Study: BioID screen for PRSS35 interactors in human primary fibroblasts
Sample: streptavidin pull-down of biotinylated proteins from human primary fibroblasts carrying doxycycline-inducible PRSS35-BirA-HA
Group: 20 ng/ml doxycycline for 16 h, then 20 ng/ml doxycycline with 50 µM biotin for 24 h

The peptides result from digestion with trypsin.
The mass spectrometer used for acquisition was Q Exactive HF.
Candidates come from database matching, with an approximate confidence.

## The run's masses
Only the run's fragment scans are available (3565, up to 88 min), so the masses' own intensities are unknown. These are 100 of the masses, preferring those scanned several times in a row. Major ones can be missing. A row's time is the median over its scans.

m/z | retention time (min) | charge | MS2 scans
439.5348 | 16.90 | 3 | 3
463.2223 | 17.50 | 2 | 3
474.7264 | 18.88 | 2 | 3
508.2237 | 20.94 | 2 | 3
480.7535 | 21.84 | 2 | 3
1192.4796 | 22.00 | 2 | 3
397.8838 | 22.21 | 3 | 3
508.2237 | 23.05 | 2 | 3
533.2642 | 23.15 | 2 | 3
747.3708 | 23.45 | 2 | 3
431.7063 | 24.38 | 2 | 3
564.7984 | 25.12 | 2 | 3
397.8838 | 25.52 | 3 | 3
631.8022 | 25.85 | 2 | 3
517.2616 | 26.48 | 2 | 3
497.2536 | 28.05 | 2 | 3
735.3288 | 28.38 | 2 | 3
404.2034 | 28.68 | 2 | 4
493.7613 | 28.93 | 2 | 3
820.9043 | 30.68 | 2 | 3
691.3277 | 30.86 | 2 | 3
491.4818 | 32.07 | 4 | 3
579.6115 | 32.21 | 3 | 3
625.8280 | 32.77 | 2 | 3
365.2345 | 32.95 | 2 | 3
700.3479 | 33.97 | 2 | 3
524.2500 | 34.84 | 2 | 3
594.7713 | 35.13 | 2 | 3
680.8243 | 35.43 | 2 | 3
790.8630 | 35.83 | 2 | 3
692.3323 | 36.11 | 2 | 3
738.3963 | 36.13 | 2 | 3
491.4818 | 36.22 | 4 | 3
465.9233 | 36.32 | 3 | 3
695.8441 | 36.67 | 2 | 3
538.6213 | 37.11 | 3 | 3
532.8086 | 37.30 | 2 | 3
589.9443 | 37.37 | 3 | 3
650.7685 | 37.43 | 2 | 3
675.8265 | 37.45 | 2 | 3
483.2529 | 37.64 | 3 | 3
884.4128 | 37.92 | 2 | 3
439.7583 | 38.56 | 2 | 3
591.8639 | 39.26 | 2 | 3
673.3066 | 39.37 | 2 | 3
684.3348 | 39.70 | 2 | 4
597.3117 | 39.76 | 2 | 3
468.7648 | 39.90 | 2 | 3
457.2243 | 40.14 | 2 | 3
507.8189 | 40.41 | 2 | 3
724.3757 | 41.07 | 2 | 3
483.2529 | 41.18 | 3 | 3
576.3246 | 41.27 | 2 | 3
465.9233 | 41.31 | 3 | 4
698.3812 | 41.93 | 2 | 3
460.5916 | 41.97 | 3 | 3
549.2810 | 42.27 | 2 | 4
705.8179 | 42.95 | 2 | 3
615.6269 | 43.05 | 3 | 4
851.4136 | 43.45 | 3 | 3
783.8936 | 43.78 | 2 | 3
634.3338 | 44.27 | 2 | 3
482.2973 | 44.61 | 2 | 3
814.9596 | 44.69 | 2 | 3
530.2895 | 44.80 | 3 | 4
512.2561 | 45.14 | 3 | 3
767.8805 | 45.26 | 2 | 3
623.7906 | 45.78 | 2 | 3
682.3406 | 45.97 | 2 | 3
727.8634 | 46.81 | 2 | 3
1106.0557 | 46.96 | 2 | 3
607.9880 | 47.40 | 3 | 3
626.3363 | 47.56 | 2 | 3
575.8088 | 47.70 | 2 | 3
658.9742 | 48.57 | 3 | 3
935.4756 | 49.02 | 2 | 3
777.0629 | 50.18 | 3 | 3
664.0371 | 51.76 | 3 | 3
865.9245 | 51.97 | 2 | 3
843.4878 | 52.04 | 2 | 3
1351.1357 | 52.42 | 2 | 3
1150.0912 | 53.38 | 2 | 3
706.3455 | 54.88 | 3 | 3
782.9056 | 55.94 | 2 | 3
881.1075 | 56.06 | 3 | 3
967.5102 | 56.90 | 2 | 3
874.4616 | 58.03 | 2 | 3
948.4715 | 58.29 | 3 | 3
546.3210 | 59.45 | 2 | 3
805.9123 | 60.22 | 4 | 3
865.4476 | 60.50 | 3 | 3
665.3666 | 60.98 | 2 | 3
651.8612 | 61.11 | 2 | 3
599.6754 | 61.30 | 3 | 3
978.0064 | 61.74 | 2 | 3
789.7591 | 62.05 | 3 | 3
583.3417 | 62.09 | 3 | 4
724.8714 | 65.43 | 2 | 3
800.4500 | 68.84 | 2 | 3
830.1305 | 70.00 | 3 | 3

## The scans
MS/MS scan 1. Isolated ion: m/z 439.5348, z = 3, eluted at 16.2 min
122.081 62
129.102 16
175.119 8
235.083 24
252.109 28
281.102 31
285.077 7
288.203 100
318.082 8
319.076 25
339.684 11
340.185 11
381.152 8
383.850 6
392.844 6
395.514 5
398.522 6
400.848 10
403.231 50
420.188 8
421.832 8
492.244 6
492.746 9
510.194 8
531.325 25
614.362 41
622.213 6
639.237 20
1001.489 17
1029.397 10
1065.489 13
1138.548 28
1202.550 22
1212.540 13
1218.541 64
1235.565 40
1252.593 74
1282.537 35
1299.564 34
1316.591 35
Peak annotations: 175.119 [y1 +R], 288.203 [y2 +L], 403.231 [y3 +D], 531.325 [y4 +K], 339.684 [y5++ +M(+15.99)], 1065.489 [y8 +EEE], 1202.550 [y9 +H], 252.109 [b2 +NH], 381.152 [b3 +E], 510.194 [b4 +E], 639.237 [b5 +E], 1029.397 [b8 +M(+15.99)KD], 614.362 [y5-CH4SO], 1001.489 [y8-CH4SO], 1138.548 [y9-CH4SO], 235.083 [b2-NH3], 622.213 [b5-NH3], 1316.591 [precursor]
Candidate: NHEEEM(+15.99)KDLR (very high)

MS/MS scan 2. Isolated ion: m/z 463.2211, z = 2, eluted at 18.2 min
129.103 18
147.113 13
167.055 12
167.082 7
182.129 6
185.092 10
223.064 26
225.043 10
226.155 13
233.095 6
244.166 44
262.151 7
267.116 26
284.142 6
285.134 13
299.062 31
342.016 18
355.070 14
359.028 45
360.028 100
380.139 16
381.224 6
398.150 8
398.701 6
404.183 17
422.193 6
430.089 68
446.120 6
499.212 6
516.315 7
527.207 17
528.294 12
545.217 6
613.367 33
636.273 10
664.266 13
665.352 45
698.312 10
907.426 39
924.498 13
Peak annotations: 147.113 [y1 +K], 244.166 [y2 +P], 381.224 [y3 +H], 528.294 [y4 +F], 665.352 [y5 +H], 398.701 [y6++ +M], 398.150 [b3 +EMH], 545.217 [b4 +F], 129.103 [y1-H2O], 226.155 [y2-H2O], 380.139 [b3-H2O], 527.207 [b4-H2O], 664.266 [b5-H2O], 233.095 [a2], 422.193 [internal-HFH]
Candidate: EMHFHPK (very high)

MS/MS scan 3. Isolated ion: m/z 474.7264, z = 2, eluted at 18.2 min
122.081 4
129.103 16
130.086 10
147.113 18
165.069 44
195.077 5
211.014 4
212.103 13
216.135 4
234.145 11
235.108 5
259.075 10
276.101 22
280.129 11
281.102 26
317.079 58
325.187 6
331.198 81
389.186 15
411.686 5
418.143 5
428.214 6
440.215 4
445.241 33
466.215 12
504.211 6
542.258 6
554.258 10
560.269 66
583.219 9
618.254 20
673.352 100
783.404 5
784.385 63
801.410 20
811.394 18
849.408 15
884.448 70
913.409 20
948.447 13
Peak annotations: 147.113 [y1 +K], 234.145 [y2 +S], 331.198 [y3 +P], 445.241 [y4 +N], 560.269 [y5 +D], 673.352 [y6 +L], 801.410 [y7 +Q], 276.101 [b2 +M(+15.99)Q], 389.186 [b3 +L], 504.211 [b4 +D], 618.254 [b5 +N], 129.103 [y1-H2O], 130.086 [y1-NH3], 216.135 [y2-H2O], 428.214 [y4-NH3], 542.258 [y5-H2O], 783.404 [y7-H2O], 784.385 [y7-NH3], 212.103 [b2-CH4SO], 259.075 [b2-NH3], 325.187 [b3-CH4SO], 440.215 [b4-CH4SO], 554.258 [b5-CH4SO], 466.215 [precursor-NH3++], 948.447 [precursor]
Candidate: M(+15.99)QLDNPSK (very high)

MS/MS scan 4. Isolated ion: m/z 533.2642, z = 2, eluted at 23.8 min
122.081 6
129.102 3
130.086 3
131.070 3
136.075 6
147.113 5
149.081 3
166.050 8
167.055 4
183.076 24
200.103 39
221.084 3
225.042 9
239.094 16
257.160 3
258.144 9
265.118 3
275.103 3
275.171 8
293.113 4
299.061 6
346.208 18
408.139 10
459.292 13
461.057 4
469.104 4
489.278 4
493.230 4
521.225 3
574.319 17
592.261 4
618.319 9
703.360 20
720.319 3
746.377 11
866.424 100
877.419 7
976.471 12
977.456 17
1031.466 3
Peak annotations: 147.113 [y1 +K], 275.171 [y2 +Q], 346.208 [y3 +A], 459.292 [y4 +I], 574.319 [y5 +D], 703.360 [y6 +E], 866.424 [y7 +Y], 200.103 [b2 +AQ], 720.319 [b6], 129.102 [y1-H2O], 130.086 [y1-NH3], 257.160 [y2-H2O], 258.144 [y2-NH3], 976.471 [y8-H2O], 977.456 [y8-NH3], 183.076 [b2-NH3], 265.118 [internal-YE-CO], 275.103 [internal-YE-H2O], 293.113 [internal-YE], 408.139 [internal-YED], 521.225 [internal-YEDI], 136.075 [immonium Y]
Candidate: AQYEDIAQK (very high)

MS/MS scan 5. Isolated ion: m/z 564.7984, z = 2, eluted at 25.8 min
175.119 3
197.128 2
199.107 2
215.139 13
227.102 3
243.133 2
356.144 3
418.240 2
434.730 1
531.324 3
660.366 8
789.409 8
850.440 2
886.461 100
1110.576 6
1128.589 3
Peak annotations: 175.119 [y1 +R], 789.409 [y7], 886.461 [y8 +P], 243.133 [b2 +EL], 434.730 [y8-H2O++], 215.139 [a2], 1128.589 [precursor]
Candidate: ELPDTVGELR (high)

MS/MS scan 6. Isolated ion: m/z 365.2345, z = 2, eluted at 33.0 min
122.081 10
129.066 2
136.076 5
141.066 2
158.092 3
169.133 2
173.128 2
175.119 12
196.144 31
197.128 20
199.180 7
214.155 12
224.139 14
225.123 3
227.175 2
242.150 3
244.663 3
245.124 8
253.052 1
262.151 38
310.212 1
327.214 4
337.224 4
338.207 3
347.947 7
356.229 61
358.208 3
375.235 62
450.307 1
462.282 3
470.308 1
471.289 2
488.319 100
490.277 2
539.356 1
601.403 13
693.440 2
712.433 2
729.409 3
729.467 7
Peak annotations: 175.119 [y1 +R], 262.151 [y2 +S], 375.235 [y3 +L], 488.319 [y4 +L], 244.663 [y4++], 242.150 [b3 +LGA], 158.092 [y1-NH3], 245.124 [y2-NH3], 358.208 [y3-NH3], 470.308 [y4-H2O], 471.289 [y4-NH3], 224.139 [b3-H2O], 337.224 [b4-H2O], 450.307 [b5-H2O], 214.155 [a3], 356.229 [precursor-H2O++], 729.467 [precursor], 129.066 [internal-GA], 199.180 [internal-LL-CO], 227.175 [internal-LL]
Candidate: LGALLSR (low); alternatively AIGILSR (very low)
Another sequence also explains some of the peaks.

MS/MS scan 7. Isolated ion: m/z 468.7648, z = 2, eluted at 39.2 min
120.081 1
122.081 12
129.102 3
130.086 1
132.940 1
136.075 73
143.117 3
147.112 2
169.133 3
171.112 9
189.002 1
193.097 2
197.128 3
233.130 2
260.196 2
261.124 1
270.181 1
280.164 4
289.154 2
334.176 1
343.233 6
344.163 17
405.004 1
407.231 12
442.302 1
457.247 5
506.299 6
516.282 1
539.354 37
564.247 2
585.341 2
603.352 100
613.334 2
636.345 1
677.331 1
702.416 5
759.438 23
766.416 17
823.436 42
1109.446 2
Peak annotations: 147.112 [y1 +K], 260.196 [y2 +I], 407.231 [y3 +M(+15.99)], 506.299 [y4 +V], 603.352 [y5 +P], 766.416 [y6 +Y], 823.436 [y7 +G], 171.112 [b2 +IG], 334.176 [b3 +Y], 677.331 [b6 +PVM(+15.99)], 129.102 [y1-H2O], 130.086 [y1-NH3], 343.233 [y3-CH4SO], 442.302 [y4-CH4SO], 539.354 [y5-CH4SO], 702.416 [y6-CH4SO], 759.438 [y7-CH4SO], 613.334 [b6-CH4SO], 143.117 [a2], 169.133 [internal-PV-CO], 197.128 [internal-PV], 233.130 [internal-YP-CO], 261.124 [internal-YP], 344.163 [internal-PVM(+15.99)], 457.247 [internal-PVM(+15.99)I], 136.075 [immonium Y]
Candidate: IGYPVM(+15.99)IK (very high)

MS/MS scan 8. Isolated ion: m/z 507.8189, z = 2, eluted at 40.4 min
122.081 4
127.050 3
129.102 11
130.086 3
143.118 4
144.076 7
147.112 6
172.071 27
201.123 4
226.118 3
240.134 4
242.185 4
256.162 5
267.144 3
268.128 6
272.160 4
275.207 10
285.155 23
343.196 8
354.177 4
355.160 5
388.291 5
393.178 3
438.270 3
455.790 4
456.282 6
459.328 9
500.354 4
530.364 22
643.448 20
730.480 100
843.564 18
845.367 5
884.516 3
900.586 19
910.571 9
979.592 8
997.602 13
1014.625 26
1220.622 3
Peak annotations: 147.112 [y1 +K], 275.207 [y2 +K], 388.291 [y3 +L], 459.328 [y4 +A], 530.364 [y5 +A], 643.448 [y6 +L], 730.480 [y7 +S], 843.564 [y8 +L], 900.586 [y9 +G], 172.071 [b2 +NG], 285.155 [b3 +L], 129.102 [y1-H2O], 130.086 [y1-NH3], 267.144 [b3-H2O], 268.128 [b3-NH3], 354.177 [b4-H2O], 355.160 [b4-NH3], 144.076 [a2], 1014.625 [precursor], 201.123 [internal-LS], 242.185 [internal-LK], 272.160 [internal-SLA], 343.196 [internal-SLAA]
Candidate: NGLSLAALKK (very high)

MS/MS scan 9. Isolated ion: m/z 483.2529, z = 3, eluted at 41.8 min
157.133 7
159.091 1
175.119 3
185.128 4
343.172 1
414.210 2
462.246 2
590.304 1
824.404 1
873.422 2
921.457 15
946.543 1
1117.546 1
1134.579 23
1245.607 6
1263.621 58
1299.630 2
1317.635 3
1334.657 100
Peak annotations: 175.119 [y1 +R], 462.246 [y3 +WT], 590.304 [y4 +Q], 824.404 [y6 +SF], 921.457 [y7 +P], 1134.579 [y9 +GR], 1263.621 [y10 +E], 1334.657 [y11 +A], 185.128 [b2 +IA], 1117.546 [y9-NH3], 1245.607 [y10-H2O], 1317.635 [y11-NH3], 157.133 [a2], 343.172 [internal-EGR], 414.210 [internal-AEGR], 159.091 [immonium W]
Candidate: IAEGRPSFQWTR (very high)

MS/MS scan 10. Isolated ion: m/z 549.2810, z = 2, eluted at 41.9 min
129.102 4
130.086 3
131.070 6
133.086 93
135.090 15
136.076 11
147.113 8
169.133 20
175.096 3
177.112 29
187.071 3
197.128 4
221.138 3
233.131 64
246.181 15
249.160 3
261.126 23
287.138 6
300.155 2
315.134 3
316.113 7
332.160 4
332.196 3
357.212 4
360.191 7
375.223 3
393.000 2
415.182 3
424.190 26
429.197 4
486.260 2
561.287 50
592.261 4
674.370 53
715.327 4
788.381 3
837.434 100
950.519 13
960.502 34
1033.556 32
Peak annotations: 147.113 [y1 +K], 837.434 [y7], 950.519 [y8 +L], 261.126 [b2 +M(+15.99)L], 360.191 [b3 +V], 129.102 [y1-H2O], 130.086 [y1-NH3], 197.128 [b2-CH4SO], 233.131 [a2], 332.196 [a3]
Candidate: M(+15.99)LVDFLSEK (very high)

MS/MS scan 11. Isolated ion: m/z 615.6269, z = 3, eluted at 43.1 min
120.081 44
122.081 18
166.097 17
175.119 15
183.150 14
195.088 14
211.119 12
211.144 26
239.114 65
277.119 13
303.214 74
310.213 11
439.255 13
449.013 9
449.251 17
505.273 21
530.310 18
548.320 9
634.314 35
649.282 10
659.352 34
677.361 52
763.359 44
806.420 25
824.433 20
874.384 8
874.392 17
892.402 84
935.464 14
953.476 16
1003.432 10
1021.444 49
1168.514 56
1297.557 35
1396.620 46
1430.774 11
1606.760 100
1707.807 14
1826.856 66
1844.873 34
Peak annotations: 175.119 [y1 +R], 303.214 [y2 +K], 505.273 [y4 +SD], 634.314 [y5 +E], 763.359 [y6 +E], 892.402 [y7 +E], 1021.444 [y8 +E], 1168.514 [y9 +F], 1297.557 [y10 +E], 649.282 [y10++], 1396.620 [y11 +V], 1606.760 [y13 +PL], 1707.807 [y14 +T], 239.114 [b2 +HT], 449.251 [b4 +PL], 548.320 [b5 +V], 677.361 [b6 +E], 824.433 [b7 +F], 953.476 [b8 +E], 874.392 [y7-H2O], 1003.432 [y8-H2O], 530.310 [b5-H2O], 659.352 [b6-H2O], 806.420 [b7-H2O], 935.464 [b8-H2O], 211.119 [a2], 1844.873 [precursor], 183.150 [internal-PL-CO], 211.144 [internal-PL], 277.119 [internal-EF], 310.213 [internal-PLV], 439.255 [internal-PLVE], 120.081 [immonium F]
Candidate: HTPLVEFEEEESDKR (very high)

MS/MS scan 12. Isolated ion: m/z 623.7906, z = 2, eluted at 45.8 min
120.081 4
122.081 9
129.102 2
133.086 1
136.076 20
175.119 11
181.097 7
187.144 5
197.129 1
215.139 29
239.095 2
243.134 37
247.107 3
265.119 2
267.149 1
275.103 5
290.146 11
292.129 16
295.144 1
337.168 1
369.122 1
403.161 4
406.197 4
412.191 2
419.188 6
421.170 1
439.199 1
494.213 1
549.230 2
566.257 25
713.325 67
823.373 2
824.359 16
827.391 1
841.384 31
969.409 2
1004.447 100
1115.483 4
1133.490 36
Peak annotations: 175.119 [y1 +R], 290.146 [y2 +D], 419.188 [y3 +E], 566.257 [y4 +F], 713.325 [y5 +F], 841.384 [y6 +Q], 1004.447 [y7 +Y], 1133.490 [y8 +E], 243.134 [b2 +IE], 406.197 [b3 +Y], 549.230 [y4-NH3], 823.373 [y6-H2O], 824.359 [y6-NH3], 412.191 [y6-H2O++], 494.213 [y7-NH3++], 1115.483 [y8-H2O], 215.139 [a2], 267.149 [internal-FF-CO], 292.129 [internal-YQ], 295.144 [internal-FF], 403.161 [internal-EYQ-H2O], 421.170 [internal-EYQ], 439.199 [internal-YQF], 120.081 [immonium F], 136.076 [immonium Y]
Candidate: IEYQFFEDR (very high)

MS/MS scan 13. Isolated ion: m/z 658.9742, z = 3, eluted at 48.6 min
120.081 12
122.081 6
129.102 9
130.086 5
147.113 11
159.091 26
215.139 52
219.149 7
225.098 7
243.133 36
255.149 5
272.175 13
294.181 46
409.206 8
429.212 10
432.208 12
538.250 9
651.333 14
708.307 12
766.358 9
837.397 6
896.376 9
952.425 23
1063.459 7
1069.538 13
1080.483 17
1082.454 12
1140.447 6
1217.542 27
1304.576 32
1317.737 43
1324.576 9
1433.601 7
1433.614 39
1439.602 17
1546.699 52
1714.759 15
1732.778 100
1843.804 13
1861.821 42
Peak annotations: 147.113 [y1 +K], 294.181 [y2 +F], 409.206 [y3 +D], 538.250 [y4 +E], 651.333 [y5 +I], 766.358 [y6 +D], 837.397 [y7 +A], 952.425 [y8 +D], 1080.483 [y9 +Q], 1217.542 [y10 +H], 1304.576 [y11 +S], 1433.614 [y12 +E], 1546.699 [y13 +L], 1732.778 [y14 +W], 1861.821 [y15 +E], 243.133 [b2 +IE], 429.212 [b3 +W], 1324.576 [b11], 129.102 [y1-H2O], 130.086 [y1-NH3], 1063.459 [y9-NH3], 708.307 [y12-H2O++], 1714.759 [y14-H2O], 1843.804 [y15-H2O], 215.139 [a2], 225.098 [internal-SH], 120.081 [immonium F], 159.091 [immonium W]
Candidate: IEWLESHQDADIEDFK (very high)

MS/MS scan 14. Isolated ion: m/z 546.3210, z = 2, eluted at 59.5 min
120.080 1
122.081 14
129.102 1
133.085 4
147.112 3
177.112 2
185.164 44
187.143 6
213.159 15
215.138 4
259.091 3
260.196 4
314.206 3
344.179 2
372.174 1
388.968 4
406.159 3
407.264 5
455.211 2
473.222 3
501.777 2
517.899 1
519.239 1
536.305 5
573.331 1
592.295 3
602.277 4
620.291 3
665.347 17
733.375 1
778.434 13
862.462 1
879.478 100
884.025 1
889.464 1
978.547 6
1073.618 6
Peak annotations: 147.112 [y1 +K], 260.196 [y2 +L], 407.264 [y3 +F], 536.305 [y4 +E], 665.347 [y5 +E], 778.434 [y6 +L], 879.478 [y7 +T], 978.547 [y8 +V], 213.159 [b2 +LV], 314.206 [b3 +T], 129.102 [y1-H2O], 185.164 [a2], 187.143 [internal-TL-CO], 215.138 [internal-TL], 259.091 [internal-EE], 344.179 [internal-TLE], 372.174 [internal-LEE], 406.159 [internal-EEF], 473.222 [internal-TLEE], 519.239 [internal-LEEF], 120.080 [immonium F]
Candidate: LVTLEEFLK (very high)

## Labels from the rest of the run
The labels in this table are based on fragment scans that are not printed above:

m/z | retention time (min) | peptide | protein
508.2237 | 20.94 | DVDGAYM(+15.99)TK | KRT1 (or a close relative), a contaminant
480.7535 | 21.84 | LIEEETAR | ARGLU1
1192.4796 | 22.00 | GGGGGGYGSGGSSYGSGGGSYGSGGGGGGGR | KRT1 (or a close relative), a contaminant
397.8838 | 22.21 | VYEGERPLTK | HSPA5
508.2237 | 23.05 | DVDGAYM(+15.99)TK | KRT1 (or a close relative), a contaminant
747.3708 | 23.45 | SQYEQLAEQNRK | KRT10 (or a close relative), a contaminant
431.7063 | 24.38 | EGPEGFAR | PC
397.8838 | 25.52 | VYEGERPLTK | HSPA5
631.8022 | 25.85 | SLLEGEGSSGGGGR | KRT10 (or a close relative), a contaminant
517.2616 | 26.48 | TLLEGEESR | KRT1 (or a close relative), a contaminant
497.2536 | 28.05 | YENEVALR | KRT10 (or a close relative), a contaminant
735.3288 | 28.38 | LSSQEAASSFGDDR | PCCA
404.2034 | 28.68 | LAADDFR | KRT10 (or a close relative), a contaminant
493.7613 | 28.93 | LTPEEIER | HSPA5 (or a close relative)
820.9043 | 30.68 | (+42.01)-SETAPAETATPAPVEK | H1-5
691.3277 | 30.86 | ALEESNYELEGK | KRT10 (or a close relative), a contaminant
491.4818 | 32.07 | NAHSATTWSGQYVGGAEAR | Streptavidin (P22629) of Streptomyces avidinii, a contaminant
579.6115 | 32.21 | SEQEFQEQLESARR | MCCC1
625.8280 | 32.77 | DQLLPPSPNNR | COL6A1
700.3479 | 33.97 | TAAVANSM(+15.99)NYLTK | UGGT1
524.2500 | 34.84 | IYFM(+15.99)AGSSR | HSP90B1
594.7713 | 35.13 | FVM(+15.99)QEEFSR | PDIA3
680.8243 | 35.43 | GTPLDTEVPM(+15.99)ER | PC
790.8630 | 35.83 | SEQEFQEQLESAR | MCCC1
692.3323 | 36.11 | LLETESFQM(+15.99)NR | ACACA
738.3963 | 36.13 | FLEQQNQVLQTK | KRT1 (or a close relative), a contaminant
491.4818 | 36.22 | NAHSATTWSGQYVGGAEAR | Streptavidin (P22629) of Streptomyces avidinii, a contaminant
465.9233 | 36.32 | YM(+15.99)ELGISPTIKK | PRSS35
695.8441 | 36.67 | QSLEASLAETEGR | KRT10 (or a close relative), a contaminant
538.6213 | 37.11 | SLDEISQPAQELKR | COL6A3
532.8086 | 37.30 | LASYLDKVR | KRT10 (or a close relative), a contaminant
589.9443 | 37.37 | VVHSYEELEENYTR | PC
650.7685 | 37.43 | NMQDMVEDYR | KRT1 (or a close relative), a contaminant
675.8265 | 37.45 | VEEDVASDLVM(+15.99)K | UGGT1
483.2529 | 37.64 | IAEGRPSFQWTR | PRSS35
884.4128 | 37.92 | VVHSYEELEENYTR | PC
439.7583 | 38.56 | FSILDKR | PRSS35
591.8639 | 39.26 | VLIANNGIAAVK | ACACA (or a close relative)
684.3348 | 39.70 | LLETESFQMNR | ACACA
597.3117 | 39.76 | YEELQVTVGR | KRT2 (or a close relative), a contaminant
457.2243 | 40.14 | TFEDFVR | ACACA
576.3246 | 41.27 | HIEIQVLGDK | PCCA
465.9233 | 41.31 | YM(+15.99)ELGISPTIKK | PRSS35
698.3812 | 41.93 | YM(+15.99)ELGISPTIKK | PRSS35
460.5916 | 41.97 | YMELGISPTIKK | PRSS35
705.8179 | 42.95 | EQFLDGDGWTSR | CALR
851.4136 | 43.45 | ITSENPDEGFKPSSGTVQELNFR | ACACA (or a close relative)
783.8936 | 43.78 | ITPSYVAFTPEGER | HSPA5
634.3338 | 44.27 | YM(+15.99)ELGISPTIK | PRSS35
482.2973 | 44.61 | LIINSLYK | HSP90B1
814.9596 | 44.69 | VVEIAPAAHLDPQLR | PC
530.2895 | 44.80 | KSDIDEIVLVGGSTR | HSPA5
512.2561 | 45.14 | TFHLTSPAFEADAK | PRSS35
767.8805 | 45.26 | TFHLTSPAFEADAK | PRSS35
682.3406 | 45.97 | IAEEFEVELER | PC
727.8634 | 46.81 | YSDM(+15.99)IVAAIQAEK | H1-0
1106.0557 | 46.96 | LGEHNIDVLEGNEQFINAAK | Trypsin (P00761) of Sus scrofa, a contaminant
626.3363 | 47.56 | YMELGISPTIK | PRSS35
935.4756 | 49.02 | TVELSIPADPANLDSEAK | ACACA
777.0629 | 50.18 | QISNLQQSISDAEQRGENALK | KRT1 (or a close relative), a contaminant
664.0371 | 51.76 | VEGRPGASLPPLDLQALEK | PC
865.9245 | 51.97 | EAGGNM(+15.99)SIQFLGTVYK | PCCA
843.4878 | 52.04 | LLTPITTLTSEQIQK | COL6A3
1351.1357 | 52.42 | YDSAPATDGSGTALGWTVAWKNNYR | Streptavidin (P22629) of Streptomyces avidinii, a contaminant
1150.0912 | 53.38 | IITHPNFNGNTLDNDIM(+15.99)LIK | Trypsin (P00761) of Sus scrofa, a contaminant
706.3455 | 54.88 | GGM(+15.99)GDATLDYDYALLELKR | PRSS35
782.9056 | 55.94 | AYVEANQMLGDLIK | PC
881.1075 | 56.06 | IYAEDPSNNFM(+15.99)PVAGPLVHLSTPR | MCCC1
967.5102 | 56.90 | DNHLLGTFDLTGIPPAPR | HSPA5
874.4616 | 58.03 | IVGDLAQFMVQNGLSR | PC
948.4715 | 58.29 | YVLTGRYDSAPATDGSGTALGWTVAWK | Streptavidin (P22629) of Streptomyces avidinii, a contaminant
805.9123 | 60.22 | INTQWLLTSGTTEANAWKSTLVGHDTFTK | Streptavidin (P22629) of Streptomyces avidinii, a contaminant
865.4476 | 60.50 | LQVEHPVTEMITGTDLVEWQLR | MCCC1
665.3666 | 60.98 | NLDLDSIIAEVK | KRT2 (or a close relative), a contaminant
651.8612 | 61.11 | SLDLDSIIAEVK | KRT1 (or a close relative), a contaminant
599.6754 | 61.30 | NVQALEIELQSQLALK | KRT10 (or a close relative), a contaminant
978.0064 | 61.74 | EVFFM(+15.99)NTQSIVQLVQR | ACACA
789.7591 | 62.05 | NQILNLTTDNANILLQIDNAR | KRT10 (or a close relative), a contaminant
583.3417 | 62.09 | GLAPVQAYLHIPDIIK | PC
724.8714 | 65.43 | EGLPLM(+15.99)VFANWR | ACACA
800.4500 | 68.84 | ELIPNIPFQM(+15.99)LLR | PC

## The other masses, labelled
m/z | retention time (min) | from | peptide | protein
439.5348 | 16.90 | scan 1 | NHEEEM(+15.99)KDLR | KRT10 (or a close relative), a contaminant
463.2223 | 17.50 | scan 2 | EMHFHPK | PC
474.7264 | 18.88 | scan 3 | M(+15.99)QLDNPSK | ACACA
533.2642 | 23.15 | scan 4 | AQYEDIAQK | KRT1 (or a close relative), a contaminant
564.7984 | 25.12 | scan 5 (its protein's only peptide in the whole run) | ELPDTVGELR | LRSAM1 (rests on one peptide)
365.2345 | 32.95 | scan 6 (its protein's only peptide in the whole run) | LGALLSR (only a guess) | ZBED1 (or a close relative), if the peptide is right (rests on one peptide)
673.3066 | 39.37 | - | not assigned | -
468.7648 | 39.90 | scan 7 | IGYPVM(+15.99)IK | PCCA (or a close relative)
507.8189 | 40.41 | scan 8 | NGLSLAALKK | H1-5
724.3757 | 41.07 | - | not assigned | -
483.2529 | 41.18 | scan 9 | IAEGRPSFQWTR | PRSS35
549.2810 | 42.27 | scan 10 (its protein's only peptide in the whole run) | M(+15.99)LVDFLSEK | OR4N4 (or a close relative) (rests on one peptide)
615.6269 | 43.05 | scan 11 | HTPLVEFEEEESDKR | MCCC1
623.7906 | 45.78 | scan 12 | IEYQFFEDR | UGGT1
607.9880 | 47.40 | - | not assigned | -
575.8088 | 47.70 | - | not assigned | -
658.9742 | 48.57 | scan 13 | IEWLESHQDADIEDFK | HSPA5
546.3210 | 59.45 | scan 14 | LVTLEEFLK | NUCB2
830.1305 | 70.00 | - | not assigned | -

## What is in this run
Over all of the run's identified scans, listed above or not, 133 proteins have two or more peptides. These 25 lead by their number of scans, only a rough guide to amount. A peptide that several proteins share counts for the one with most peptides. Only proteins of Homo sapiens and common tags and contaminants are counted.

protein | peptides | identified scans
Streptavidin (P22629, Streptomyces avidinii), a common contaminant | 8 | 377
Acetyl-CoA carboxylase 1 (ACACA, Q13085) | 100 | 314
Keratin, type II cytoskeletal 1 (KRT1, P04264), a common contaminant | 49 | 215
Pyruvate carboxylase, mitochondrial (PC, P11498) | 53 | 198
Keratin, type I cytoskeletal 10 (KRT10, P13645), a common contaminant | 31 | 178
Collagen alpha-3(VI) chain (COL6A3, P12111) | 95 | 155
Endoplasmic reticulum chaperone BiP (HSPA5, P11021) | 41 | 138
Propionyl-CoA carboxylase alpha chain, mitochondrial (PCCA, P05165) | 38 | 121
Inactive serine protease 35 (PRSS35, Q8N3Z0) | 16 | 120
Methylcrotonoyl-CoA carboxylase subunit alpha, mitochondrial (MCCC1, Q96RQ3) | 25 | 113
Keratin, type I cytoskeletal 9 (KRT9, P35527), a common contaminant | 28 | 108
UDP-glucose:glycoprotein glucosyltransferase 1 (UGGT1, Q9NYU2) | 48 | 105
Endoplasmin (HSP90B1, P14625) | 42 | 78
Keratin, type II cytoskeletal 2 epidermal (KRT2, P35908), a common contaminant | 31 | 65
Histone H1.5 (H1-5, P16401) | 20 | 65
Trypsin (P00761, Sus scrofa), a common contaminant | 5 | 58
Histone H1.2 (H1-2, P16403) | 14 | 52
Protein disulfide-isomerase (P4HB, P07237) | 23 | 41
Collagen alpha-1(VI) chain (COL6A1, P12109) | 18 | 41
Protein disulfide-isomerase A3 (PDIA3, P30101) | 21 | 37
Albumin (ALB, P02769, Bos taurus), a common contaminant | 15 | 30
Collagen alpha-1(XII) chain (COL12A1, Q99715) | 25 | 28
Histone H1.0 (H1-0, P07305) | 9 | 28
Protein disulfide-isomerase A4 (PDIA4, P13667) | 20 | 27
Cytoskeleton-associated protein 4 (CKAP4, Q07065) | 19 | 26